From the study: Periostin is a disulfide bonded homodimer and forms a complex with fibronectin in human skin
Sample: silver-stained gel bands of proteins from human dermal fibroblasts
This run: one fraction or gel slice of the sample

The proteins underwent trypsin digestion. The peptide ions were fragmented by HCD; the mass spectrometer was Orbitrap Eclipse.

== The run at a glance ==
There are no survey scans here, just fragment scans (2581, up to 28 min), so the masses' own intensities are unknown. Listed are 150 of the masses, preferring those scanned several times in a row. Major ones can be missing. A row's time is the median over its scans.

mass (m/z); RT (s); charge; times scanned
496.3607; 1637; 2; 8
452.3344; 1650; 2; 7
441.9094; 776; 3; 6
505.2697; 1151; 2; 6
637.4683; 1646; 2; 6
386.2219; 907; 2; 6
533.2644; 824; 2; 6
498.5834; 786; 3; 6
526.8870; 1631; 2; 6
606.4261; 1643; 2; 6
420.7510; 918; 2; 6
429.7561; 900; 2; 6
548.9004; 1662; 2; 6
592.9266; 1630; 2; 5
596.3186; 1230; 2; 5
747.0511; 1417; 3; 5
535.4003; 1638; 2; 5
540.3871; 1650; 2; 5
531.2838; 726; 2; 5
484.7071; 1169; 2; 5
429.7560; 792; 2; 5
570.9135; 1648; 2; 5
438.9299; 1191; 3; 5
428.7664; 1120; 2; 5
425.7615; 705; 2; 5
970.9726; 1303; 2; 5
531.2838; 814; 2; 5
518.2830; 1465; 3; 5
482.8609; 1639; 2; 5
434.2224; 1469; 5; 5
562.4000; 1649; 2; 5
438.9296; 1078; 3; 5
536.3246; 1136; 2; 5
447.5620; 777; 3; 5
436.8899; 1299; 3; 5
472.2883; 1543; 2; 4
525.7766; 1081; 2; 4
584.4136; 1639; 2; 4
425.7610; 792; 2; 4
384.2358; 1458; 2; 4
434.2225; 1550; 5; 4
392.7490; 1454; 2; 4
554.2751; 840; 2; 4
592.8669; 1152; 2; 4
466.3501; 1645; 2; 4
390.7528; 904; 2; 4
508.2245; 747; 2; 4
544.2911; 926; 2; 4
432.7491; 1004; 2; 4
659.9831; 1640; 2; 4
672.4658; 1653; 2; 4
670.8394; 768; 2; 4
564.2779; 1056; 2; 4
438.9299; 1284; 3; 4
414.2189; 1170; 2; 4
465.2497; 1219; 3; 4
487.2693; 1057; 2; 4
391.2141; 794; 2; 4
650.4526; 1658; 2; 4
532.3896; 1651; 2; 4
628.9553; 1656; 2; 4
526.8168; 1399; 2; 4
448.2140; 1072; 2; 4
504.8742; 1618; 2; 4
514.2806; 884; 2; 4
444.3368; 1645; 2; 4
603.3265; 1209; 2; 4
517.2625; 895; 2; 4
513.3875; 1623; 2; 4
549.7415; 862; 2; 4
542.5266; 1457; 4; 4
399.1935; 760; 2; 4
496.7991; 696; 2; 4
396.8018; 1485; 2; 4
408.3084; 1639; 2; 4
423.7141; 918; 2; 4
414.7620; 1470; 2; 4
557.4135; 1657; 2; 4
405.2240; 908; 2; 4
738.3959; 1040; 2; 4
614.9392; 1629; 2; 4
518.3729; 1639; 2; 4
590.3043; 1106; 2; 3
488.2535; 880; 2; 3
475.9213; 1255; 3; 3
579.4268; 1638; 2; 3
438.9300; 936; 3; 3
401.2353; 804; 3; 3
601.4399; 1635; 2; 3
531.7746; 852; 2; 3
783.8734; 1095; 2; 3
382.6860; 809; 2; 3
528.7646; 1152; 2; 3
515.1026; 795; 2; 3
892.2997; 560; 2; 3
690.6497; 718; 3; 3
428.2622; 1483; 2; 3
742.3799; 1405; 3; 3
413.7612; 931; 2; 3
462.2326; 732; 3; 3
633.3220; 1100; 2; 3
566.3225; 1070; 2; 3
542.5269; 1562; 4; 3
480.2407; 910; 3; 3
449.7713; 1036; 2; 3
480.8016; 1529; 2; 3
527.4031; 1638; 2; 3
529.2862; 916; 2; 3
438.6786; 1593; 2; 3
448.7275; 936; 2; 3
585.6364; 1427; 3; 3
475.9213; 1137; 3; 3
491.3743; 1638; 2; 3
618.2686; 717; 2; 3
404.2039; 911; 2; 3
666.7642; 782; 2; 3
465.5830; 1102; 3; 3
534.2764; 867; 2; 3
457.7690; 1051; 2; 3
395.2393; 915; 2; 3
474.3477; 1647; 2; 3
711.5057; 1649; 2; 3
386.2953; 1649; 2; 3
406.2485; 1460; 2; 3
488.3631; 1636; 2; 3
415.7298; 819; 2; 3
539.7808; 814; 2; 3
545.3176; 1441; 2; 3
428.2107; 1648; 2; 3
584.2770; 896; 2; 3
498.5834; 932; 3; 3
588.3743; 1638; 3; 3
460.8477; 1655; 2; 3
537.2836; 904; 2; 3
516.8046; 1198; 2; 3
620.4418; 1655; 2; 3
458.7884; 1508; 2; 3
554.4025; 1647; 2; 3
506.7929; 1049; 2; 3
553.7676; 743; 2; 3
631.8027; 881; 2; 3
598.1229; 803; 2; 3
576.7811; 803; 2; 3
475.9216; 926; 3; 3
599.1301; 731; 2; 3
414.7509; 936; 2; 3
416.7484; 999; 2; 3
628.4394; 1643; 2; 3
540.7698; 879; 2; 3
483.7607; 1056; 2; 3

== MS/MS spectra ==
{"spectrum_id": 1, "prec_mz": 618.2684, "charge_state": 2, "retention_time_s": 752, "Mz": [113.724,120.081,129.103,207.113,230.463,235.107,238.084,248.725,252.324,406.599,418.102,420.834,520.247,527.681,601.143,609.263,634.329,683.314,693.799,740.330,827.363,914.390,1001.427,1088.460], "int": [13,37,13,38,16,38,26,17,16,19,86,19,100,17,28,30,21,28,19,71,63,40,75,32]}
First choice: FSSSSGYGGGSSR, 0.99
Fragment annotation: 120.081 imm F | 207.113 a2+ | 235.107 b2+ | 520.247 y6+ | 609.263 p-H2O++ | 683.314 y7+ | 740.330 y8+ | 827.363 y9+ | 914.390 y10+ | 1001.427 y11+ | 1088.460 y12+

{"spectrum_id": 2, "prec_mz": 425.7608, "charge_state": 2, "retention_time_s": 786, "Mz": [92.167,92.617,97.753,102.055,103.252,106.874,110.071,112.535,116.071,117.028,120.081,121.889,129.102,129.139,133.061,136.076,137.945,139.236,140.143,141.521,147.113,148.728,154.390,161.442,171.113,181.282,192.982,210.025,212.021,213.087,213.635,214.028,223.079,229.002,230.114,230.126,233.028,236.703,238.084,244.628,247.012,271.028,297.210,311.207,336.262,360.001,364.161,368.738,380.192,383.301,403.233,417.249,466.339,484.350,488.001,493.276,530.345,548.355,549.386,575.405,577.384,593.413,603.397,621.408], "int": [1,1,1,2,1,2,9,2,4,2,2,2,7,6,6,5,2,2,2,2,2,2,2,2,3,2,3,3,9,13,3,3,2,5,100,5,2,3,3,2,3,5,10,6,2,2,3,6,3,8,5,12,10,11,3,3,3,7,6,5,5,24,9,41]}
First choice: TQKFKAK, 0.25; or other, 0.75
Fragment annotation: 120.081 imm F | 129.102 y1-H2O+ | 147.113 y1+ | 213.087 b2-NH3+ | 230.114 b2+ | 244.628 b4-NH3++ | 311.207 y5++ | 417.249 p-NH3++ | 621.408 y5+

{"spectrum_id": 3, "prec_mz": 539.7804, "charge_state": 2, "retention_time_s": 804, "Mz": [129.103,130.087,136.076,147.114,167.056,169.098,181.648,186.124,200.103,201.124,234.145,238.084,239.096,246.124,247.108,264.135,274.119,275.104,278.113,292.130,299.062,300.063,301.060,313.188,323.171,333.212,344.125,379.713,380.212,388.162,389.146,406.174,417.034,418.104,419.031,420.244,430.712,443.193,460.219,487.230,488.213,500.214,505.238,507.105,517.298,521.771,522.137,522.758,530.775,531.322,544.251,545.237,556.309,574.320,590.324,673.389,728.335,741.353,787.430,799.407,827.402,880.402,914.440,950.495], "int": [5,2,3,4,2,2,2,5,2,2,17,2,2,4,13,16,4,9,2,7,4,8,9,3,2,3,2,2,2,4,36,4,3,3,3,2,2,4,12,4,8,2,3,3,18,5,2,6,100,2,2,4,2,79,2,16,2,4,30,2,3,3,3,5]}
First choice: QYNVGPSVSK, 0.99
Fragment annotation: 129.103 y1-H2O+ | 130.087 y1-NH3+ | 136.076 imm Y | 147.114 y1+ | 234.145 y2+ | 264.135 a2+ | 274.119 b2-H2O+ | 275.104 b2-NH3+ | 278.113 int YN | 292.130 b2+ | 333.212 y3+ | 388.162 b3-H2O+ | 389.146 b3-NH3+ | 406.174 b3+ | 420.244 y4+ | 487.230 b4-H2O+ | 488.213 b4-NH3+ | 505.238 b4+ | 517.298 y5+ | 530.775 p-H2O++ | 544.251 b5-H2O+ | 545.237 b5-NH3+ | 556.309 y6-H2O+ | 574.320 y6+ | 673.389 y7+ | 728.335 b7-H2O+ | 787.430 y8+ | 827.402 b8-H2O+ | 914.440 b9-H2O+ | 950.495 y9+

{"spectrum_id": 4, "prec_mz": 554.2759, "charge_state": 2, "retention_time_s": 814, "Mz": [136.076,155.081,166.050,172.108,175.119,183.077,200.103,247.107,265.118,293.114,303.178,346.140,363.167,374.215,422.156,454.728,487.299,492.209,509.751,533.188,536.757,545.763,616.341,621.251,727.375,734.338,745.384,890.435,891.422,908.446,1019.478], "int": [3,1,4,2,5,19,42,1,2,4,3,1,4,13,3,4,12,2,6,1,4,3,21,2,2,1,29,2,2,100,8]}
First choice: AQYEEIAQR, 0.99
Fragment annotation: 136.076 imm Y | 172.108 a2+ | 175.119 y1+ | 183.077 b2-NH3+ | 200.103 b2+ | 265.118 int YE-CO | 293.114 int YE | 303.178 y2+ | 346.140 b3-NH3+ | 363.167 b3+ | 374.215 y3+ | 422.156 int YEE | 454.728 y7++ | 487.299 y4+ | 492.209 b4+ | 509.751 y8-H2O++ | 545.763 p-NH3++ | 616.341 y5+ | 621.251 b5+ | 727.375 y6-H2O+ | 734.338 b6+ | 745.384 y6+ | 890.435 y7-H2O+ | 891.422 y7-NH3+ | 908.446 y7+ | 1019.478 y8-NH3+

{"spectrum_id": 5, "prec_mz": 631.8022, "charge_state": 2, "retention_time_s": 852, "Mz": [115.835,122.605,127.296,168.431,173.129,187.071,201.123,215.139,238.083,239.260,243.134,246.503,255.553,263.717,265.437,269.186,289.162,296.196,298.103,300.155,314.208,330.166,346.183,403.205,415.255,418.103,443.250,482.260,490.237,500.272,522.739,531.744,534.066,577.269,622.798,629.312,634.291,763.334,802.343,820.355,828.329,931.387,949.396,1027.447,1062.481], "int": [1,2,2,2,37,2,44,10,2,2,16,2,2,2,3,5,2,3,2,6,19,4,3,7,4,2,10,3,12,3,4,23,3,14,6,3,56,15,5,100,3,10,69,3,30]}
First choice: SLLEGEGSSGGGGR, 0.99
Fragment annotation: 173.129 a2+ | 187.071 int EG | 201.123 b2+ | 215.139 int LE-CO | 243.134 int LE | 289.162 y3+ | 296.196 b3-H2O+ | 300.155 int LEG | 314.208 b3+ | 346.183 y4+ | 403.205 y5+ | 415.255 a4+ | 443.250 b4+ | 482.260 b5-H2O+ | 490.237 y6+ | 500.272 b5+ | 522.739 y12-H2O++ | 531.744 y12++ | 577.269 y7+ | 622.798 p-H2O++ | 629.312 b6+ | 634.291 y8+ | 763.334 y9+ | 802.343 y10-H2O+ | 820.355 y10+ | 931.387 y11-H2O+ | 949.396 y11+ | 1062.481 y12+

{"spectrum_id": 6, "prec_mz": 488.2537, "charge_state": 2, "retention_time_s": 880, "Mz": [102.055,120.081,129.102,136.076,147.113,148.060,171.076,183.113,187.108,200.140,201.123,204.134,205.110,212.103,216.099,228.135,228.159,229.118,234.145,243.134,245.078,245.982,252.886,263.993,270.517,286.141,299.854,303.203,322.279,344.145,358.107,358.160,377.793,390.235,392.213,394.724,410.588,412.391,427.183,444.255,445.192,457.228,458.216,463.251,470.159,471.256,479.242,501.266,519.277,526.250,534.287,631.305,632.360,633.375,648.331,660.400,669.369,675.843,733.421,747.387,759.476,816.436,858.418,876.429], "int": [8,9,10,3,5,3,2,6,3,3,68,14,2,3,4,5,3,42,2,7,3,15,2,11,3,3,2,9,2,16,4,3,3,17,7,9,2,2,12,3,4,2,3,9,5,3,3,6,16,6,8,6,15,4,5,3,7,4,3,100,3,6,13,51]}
First choice: VEDLESVGK, 0.99
Fragment annotation: 102.055 imm E | 129.102 y1-H2O+ | 147.113 y1+ | 187.108 y2-NH3+ | 201.123 a2+ | 204.134 y2+ | 229.118 b2+ | 243.134 int LE | 245.078 int ED | 303.203 y3+ | 344.145 b3+ | 358.160 int EDL | 390.235 y4+ | 445.192 int DLES | 457.228 b4+ | 501.266 y5-H2O+ | 519.277 y5+ | 632.360 y6+ | 747.387 y7+ | 858.418 y8-H2O+ | 876.429 y8+

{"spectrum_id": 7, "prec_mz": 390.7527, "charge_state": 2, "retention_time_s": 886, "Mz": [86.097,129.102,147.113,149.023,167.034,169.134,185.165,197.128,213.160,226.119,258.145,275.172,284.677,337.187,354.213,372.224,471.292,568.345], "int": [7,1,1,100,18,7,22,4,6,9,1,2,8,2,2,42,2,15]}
First choice: VLPVPQK, 0.99
Fragment annotation: 86.097 imm L/I | 129.102 y1-H2O+ | 147.113 y1+ | 169.134 int PV-CO | 185.165 a2+ | 197.128 int PV | 213.160 b2+ | 226.119 int PQ | 258.145 y2-NH3+ | 275.172 y2+ | 284.677 y5++ | 354.213 y3-H2O+ | 372.224 y3+ | 471.292 y4+ | 568.345 y5+

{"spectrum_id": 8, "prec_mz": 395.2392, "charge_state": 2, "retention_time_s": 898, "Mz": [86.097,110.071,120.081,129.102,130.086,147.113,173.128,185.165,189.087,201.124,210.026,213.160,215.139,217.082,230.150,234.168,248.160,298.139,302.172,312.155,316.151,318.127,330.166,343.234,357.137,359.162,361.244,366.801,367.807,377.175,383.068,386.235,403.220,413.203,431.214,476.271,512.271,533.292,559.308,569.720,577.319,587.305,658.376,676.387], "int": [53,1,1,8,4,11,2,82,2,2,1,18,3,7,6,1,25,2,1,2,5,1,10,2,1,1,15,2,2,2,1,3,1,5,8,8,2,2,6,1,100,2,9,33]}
First choice: LVTDLTK, 0.99
Fragment annotation: 86.097 imm L/I | 129.102 y1-H2O+ | 130.086 y1-NH3+ | 147.113 y1+ | 173.128 int VT-CO | 185.165 a2+ | 189.087 int TD-CO | 201.124 int VT | 213.160 b2+ | 215.139 int LT | 217.082 int TD | 230.150 y2-H2O+ | 248.160 y2+ | 298.139 int VTD-H2O | 312.155 int TDL-H2O | 316.151 int VTD | 330.166 int TDL | 343.234 y3-H2O+ | 361.244 y3+ | 386.235 p-H2O++ | 431.214 int TDLT | 476.271 y4+ | 559.308 y5-H2O+ | 577.319 y5+ | 658.376 y6-H2O+ | 676.387 y6+

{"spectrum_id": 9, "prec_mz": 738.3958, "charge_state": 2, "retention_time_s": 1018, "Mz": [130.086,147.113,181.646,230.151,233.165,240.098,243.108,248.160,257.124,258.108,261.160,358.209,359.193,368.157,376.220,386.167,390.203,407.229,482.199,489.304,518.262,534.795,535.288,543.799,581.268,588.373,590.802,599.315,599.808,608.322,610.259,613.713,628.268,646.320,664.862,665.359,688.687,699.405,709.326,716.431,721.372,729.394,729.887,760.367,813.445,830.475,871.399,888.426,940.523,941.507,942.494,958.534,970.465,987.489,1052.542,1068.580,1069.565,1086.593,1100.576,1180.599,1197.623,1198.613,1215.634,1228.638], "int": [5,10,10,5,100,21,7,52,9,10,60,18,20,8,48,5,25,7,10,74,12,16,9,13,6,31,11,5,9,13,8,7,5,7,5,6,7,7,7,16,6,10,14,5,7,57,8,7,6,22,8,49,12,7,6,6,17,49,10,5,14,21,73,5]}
First choice: FLEQQNQVLQTK, 0.99
Fragment annotation: 130.086 y1-NH3+ | 147.113 y1+ | 230.151 y2-H2O+ | 233.165 a2+ | 240.098 int EQ-H2O | 243.108 int QN | 248.160 y2+ | 257.124 int QQ | 258.108 int EQ | 261.160 b2+ | 358.209 y3-H2O+ | 359.193 y3-NH3+ | 368.157 int EQQ-H2O | 376.220 y3+ | 386.167 int EQQ | 390.203 b3+ | 407.229 y7-NH3++ | 489.304 y4+ | 518.262 b4+ | 534.795 y9-H2O++ | 535.288 y9-NH3++ | 543.799 y9++ | 588.373 y5+ | 599.315 y10-H2O++ | 599.808 y10-NH3++ | 608.322 y10++ | 646.320 b5+ | 664.862 y11++ | 665.359 y11++ iso1 | 699.405 y6-NH3+ | 716.431 y6+ | 729.394 p-H2O++ | 729.887 p-NH3++ | 760.367 b6+ | 813.445 y7-NH3+ | 830.475 y7+ | 871.399 b7-NH3+ | 888.426 b7+ | 940.523 y8-H2O+ | 941.507 y8-NH3+ | 958.534 y8+ | 970.465 b8-NH3+ | 987.489 b8+ | 1068.580 y9-H2O+ | 1069.565 y9-NH3+ | 1086.593 y9+ | 1100.576 b9+ | 1197.623 y10-H2O+ | 1198.613 y10-NH3+ | 1215.634 y10+ | 1228.638 b10+

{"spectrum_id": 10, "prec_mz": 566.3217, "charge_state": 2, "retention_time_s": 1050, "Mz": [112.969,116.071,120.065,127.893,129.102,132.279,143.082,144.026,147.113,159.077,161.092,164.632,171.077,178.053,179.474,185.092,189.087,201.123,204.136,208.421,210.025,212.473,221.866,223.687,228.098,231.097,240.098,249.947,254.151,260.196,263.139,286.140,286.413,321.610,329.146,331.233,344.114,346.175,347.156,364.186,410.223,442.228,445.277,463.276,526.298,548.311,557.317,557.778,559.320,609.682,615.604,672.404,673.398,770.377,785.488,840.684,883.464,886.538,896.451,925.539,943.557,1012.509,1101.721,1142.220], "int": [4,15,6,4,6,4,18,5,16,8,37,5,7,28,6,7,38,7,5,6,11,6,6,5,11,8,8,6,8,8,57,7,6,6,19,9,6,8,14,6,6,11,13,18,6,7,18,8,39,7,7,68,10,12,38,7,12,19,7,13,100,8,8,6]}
First choice: STGTLLNNAIK, 0.99
Fragment annotation: 129.102 y1-H2O+ | 147.113 y1+ | 159.077 int TG | 161.092 a2+ | 171.077 b2-H2O+ | 189.087 b2+ | 228.098 b3-H2O+ | 260.196 y2+ | 329.146 b4-H2O+ | 331.233 y3+ | 347.156 b4+ | 442.228 b5-H2O+ | 445.277 y4+ | 463.276 y9-H2O++ | 557.317 p-H2O++ | 559.320 y5+ | 672.404 y6+ | 785.488 y7+ | 886.538 y8+ | 925.539 y9-H2O+ | 943.557 y9+

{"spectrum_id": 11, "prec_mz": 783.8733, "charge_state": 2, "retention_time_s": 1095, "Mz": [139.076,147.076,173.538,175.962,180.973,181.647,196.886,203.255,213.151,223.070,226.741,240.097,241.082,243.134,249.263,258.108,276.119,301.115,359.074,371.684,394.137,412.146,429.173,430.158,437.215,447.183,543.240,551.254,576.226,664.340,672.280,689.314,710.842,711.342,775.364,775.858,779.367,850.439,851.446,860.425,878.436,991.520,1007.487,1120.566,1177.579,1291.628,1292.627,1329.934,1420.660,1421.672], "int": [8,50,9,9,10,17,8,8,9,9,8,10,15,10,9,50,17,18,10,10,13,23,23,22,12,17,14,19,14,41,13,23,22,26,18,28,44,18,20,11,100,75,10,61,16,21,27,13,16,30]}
First choice: LGEHNIDVLEGNEQ, 0.99
Fragment annotation: 147.076 y1+ | 243.134 int LE | 258.108 y2-H2O+ | 276.119 y2+ | 301.115 int EGN | 429.173 y4-H2O+ | 430.158 y4-NH3+ | 437.215 b4+ | 447.183 y4+ | 551.254 b5+ | 576.226 y5+ | 664.340 b6+ | 672.280 y6-NH3+ | 689.314 y6+ | 710.842 b13++ | 711.342 b13++ iso1 | 775.364 p-NH3++ | 779.367 b7+ | 850.439 a8+ | 860.425 b8-H2O+ | 878.436 b8+ | 991.520 b9+ | 1120.566 b10+ | 1177.579 b11+ | 1291.628 b12+ | 1292.627 b12+ iso1 | 1420.660 b13+

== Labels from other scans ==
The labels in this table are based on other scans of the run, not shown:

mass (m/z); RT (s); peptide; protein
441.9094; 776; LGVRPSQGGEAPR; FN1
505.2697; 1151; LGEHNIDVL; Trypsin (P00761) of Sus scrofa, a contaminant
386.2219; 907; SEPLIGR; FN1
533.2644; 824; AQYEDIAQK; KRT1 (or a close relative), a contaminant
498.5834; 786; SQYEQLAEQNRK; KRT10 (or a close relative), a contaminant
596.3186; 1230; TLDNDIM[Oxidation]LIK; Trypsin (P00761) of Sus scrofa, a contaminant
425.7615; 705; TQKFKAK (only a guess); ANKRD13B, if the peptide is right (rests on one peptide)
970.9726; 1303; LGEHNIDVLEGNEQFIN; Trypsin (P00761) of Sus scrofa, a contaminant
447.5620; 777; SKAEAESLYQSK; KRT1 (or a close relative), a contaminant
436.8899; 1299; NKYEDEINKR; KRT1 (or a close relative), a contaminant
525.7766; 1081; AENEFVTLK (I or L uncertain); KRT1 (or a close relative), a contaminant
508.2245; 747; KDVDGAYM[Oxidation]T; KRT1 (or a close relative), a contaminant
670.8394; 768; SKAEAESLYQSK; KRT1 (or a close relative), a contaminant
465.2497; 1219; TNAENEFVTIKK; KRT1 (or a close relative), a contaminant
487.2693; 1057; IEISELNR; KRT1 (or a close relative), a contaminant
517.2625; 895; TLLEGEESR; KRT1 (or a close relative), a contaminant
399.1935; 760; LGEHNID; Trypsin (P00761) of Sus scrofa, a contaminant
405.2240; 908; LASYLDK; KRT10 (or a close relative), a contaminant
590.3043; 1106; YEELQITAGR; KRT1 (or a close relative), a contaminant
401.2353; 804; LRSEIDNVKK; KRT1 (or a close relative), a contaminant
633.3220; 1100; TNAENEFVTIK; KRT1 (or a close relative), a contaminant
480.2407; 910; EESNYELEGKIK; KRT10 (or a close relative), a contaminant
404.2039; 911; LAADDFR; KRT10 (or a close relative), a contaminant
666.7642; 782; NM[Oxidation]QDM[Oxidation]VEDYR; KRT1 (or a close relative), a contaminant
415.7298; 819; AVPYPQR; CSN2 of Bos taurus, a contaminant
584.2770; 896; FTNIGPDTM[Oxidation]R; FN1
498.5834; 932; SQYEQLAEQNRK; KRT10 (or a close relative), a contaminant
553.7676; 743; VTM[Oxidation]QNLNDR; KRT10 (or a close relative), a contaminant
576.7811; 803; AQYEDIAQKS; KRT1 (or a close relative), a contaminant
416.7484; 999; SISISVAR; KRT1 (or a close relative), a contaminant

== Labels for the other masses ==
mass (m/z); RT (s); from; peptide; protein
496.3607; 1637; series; probably a PEG-type polymer or detergent, in a series 44.026 Da apart in neutral mass; -
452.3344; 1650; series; probably a PEG-type polymer or detergent, in a series 44.026 Da apart in neutral mass; -
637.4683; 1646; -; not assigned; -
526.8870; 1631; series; probably a PEG-type polymer or detergent, in a series 44.026 Da apart in neutral mass; -
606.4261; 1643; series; probably a PEG-type polymer or detergent, in a series 44.026 Da apart in neutral mass; -
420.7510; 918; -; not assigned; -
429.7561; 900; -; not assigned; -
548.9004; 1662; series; probably a PEG-type polymer or detergent, in a series 44.026 Da apart in neutral mass; -
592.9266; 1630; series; probably a PEG-type polymer or detergent, in a series 44.026 Da apart in neutral mass; -
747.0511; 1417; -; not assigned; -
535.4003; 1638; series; probably a PEG-type polymer or detergent, in a series 44.026 Da apart in neutral mass; -
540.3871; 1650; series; probably a PEG-type polymer or detergent, in a series 44.026 Da apart in neutral mass; -
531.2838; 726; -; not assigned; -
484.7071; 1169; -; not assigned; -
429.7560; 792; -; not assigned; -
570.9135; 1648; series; probably a PEG-type polymer or detergent, in a series 44.026 Da apart in neutral mass; -
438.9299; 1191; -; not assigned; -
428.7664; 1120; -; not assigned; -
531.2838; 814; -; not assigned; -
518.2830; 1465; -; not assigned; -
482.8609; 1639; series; probably a PEG-type polymer or detergent, in a series 44.026 Da apart in neutral mass; -
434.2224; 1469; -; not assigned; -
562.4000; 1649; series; probably a PEG-type polymer or detergent, in a series 44.026 Da apart in neutral mass; -
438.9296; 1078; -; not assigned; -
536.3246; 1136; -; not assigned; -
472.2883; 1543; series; probably a PEG-type polymer or detergent, in a series 44.026 Da apart in neutral mass; -
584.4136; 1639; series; probably a PEG-type polymer or detergent, in a series 44.026 Da apart in neutral mass; -
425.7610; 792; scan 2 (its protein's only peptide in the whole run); TQKFKAK (only a guess); ANKRD13B, if the peptide is right (rests on one peptide)
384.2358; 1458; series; probably a PEG-type polymer or detergent, in a series 44.026 Da apart in neutral mass; -
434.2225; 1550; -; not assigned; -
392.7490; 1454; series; probably a PEG-type polymer or detergent, in a series 44.026 Da apart in neutral mass; -
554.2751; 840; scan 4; AQYEEIAQR; KRT2 (or a close relative), a contaminant
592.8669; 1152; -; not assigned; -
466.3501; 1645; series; probably a PEG-type polymer or detergent, in a series 44.026 Da apart in neutral mass; -
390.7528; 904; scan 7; VLPVPQK; CSN2 of Bos taurus, a contaminant
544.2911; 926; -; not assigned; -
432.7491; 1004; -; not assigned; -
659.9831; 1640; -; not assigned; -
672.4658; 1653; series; probably a PEG-type polymer or detergent, in a series 44.026 Da apart in neutral mass; -
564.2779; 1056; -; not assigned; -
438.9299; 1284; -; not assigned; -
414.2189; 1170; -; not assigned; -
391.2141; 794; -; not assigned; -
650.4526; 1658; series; probably a PEG-type polymer or detergent, in a series 44.026 Da apart in neutral mass; -
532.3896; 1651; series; probably a PEG-type polymer or detergent, in a series 44.026 Da apart in neutral mass; -
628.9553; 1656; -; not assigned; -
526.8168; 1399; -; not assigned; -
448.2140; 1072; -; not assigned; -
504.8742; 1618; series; probably a PEG-type polymer or detergent, in a series 44.026 Da apart in neutral mass; -
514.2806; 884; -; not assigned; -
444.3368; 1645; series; probably a PEG-type polymer or detergent, in a series 44.026 Da apart in neutral mass; -
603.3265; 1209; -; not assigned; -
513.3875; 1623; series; probably a PEG-type polymer or detergent, in a series 44.026 Da apart in neutral mass; -
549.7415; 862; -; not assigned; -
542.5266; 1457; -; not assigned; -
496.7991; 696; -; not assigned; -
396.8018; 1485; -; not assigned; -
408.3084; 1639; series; probably a PEG-type polymer or detergent, in a series 44.026 Da apart in neutral mass; -
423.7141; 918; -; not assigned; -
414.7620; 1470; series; probably a PEG-type polymer or detergent, in a series 44.026 Da apart in neutral mass; -
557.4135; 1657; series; probably a PEG-type polymer or detergent, in a series 44.026 Da apart in neutral mass; -
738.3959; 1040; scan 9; FLEQQNQVLQTK; KRT1 (or a close relative), a contaminant
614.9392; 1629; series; probably a PEG-type polymer or detergent, in a series 44.026 Da apart in neutral mass; -
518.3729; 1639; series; probably a PEG-type polymer or detergent, in a series 44.026 Da apart in neutral mass; -
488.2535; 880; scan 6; VEDLESVGK; DCD, a contaminant
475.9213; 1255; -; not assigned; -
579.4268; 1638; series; probably a PEG-type polymer or detergent, in a series 44.026 Da apart in neutral mass; -
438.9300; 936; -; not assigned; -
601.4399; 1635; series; probably a PEG-type polymer or detergent, in a series 44.026 Da apart in neutral mass; -
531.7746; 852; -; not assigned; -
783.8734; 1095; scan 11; LGEHNIDVLEGNEQ; Trypsin (P00761) of Sus scrofa, a contaminant
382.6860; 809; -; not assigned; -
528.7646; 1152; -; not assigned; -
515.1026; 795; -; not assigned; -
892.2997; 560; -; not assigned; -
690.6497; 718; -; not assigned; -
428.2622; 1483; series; probably a PEG-type polymer or detergent, in a series 44.026 Da apart in neutral mass; -
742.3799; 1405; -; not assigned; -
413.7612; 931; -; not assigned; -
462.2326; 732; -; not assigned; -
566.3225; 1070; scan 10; STGTLLNNAIK; A2M of Bos taurus, a contaminant
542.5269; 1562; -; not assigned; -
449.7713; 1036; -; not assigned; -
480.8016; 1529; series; probably a PEG-type polymer or detergent, in a series 44.026 Da apart in neutral mass; -
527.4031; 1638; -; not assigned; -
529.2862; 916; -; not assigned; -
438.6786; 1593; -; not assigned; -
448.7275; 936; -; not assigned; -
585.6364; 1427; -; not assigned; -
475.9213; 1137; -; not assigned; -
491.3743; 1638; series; probably a PEG-type polymer or detergent, in a series 44.026 Da apart in neutral mass; -
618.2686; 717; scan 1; FSSSSGYGGGSSR; KRT9 (or a close relative), a contaminant
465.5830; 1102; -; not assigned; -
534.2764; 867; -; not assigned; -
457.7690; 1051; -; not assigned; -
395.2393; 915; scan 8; LVTDLTK; ALB of Bos taurus, a contaminant
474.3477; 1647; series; probably a PEG-type polymer or detergent, in a series 44.026 Da apart in neutral mass; -
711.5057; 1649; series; probably a PEG-type polymer or detergent, in a series 44.026 Da apart in neutral mass; -
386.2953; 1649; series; probably a PEG-type polymer or detergent, in a series 44.026 Da apart in neutral mass; -
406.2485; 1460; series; probably a PEG-type polymer or detergent, in a series 44.026 Da apart in neutral mass; -
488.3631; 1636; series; probably a PEG-type polymer or detergent, in a series 44.026 Da apart in neutral mass; -
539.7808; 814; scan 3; QYNVGPSVSK; FN1
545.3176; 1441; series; probably a PEG-type polymer or detergent, in a series 44.026 Da apart in neutral mass; -
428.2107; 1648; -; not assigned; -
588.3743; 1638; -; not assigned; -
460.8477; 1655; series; probably a PEG-type polymer or detergent, in a series 44.026 Da apart in neutral mass; -
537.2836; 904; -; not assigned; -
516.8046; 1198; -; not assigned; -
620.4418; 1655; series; probably a PEG-type polymer or detergent, in a series 44.026 Da apart in neutral mass; -
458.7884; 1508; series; probably a PEG-type polymer or detergent, in a series 44.026 Da apart in neutral mass; -
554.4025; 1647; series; probably a PEG-type polymer or detergent, in a series 44.026 Da apart in neutral mass; -
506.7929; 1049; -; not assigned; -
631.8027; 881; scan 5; SLLEGEGSSGGGGR; KRT10 (or a close relative), a contaminant
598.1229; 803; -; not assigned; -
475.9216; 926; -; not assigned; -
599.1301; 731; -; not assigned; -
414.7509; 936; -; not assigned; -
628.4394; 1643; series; probably a PEG-type polymer or detergent, in a series 44.026 Da apart in neutral mass; -
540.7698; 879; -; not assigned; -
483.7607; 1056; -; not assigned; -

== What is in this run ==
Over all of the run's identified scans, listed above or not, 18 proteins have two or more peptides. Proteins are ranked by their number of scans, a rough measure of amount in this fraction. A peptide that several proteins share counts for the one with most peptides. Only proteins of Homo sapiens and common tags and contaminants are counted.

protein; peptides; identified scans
Trypsin (P00761, Sus scrofa), a common contaminant; 13; 110
Keratin, type II cytoskeletal 1 (KRT1, P04264), a common contaminant; 29; 77
Keratin, type I cytoskeletal 10 (KRT10, P13645), a common contaminant; 16; 46
Keratin, type II cytoskeletal 2 epidermal (KRT2, P35908), a common contaminant; 16; 28
Fibronectin (FN1, P02751); 12; 25
Keratin, type I cytoskeletal 9 (KRT9, P35527), a common contaminant; 11; 23
Alpha-2-macroglobulin (A2M, Q7SIH1, Bos taurus), a common contaminant; 11; 15
Dermcidin (DCD, P81605), a common contaminant; 4; 6
Albumin (ALB, P02769, Bos taurus), a common contaminant; 4; 6
Beta-lactoglobulin (LGB, P02754, Bos taurus), a common contaminant; 3; 6
Collagen alpha-1(I) chain (COL1A1, P02452); 5; 5
Beta-casein (CSN2, P02666, Bos taurus), a common contaminant; 3; 4
Alpha-S2-casein (CSN1S2, P02663, Bos taurus), a common contaminant; 2; 4
Keratin, type II cytoskeletal 5 (KRT5, P13647), a common contaminant; 3; 3
Keratin, type I cytoskeletal 14 (KRT14, P02533), a common contaminant; 3; 3
Fibulin-2 (FBLN2, P98095); 2; 3
Calmodulin-like protein 5 (CALML5, Q9NZT1), a common contaminant; 2; 2
Alpha-S1-casein (CSN1S1, P02662, Bos taurus), a common contaminant; 2; 2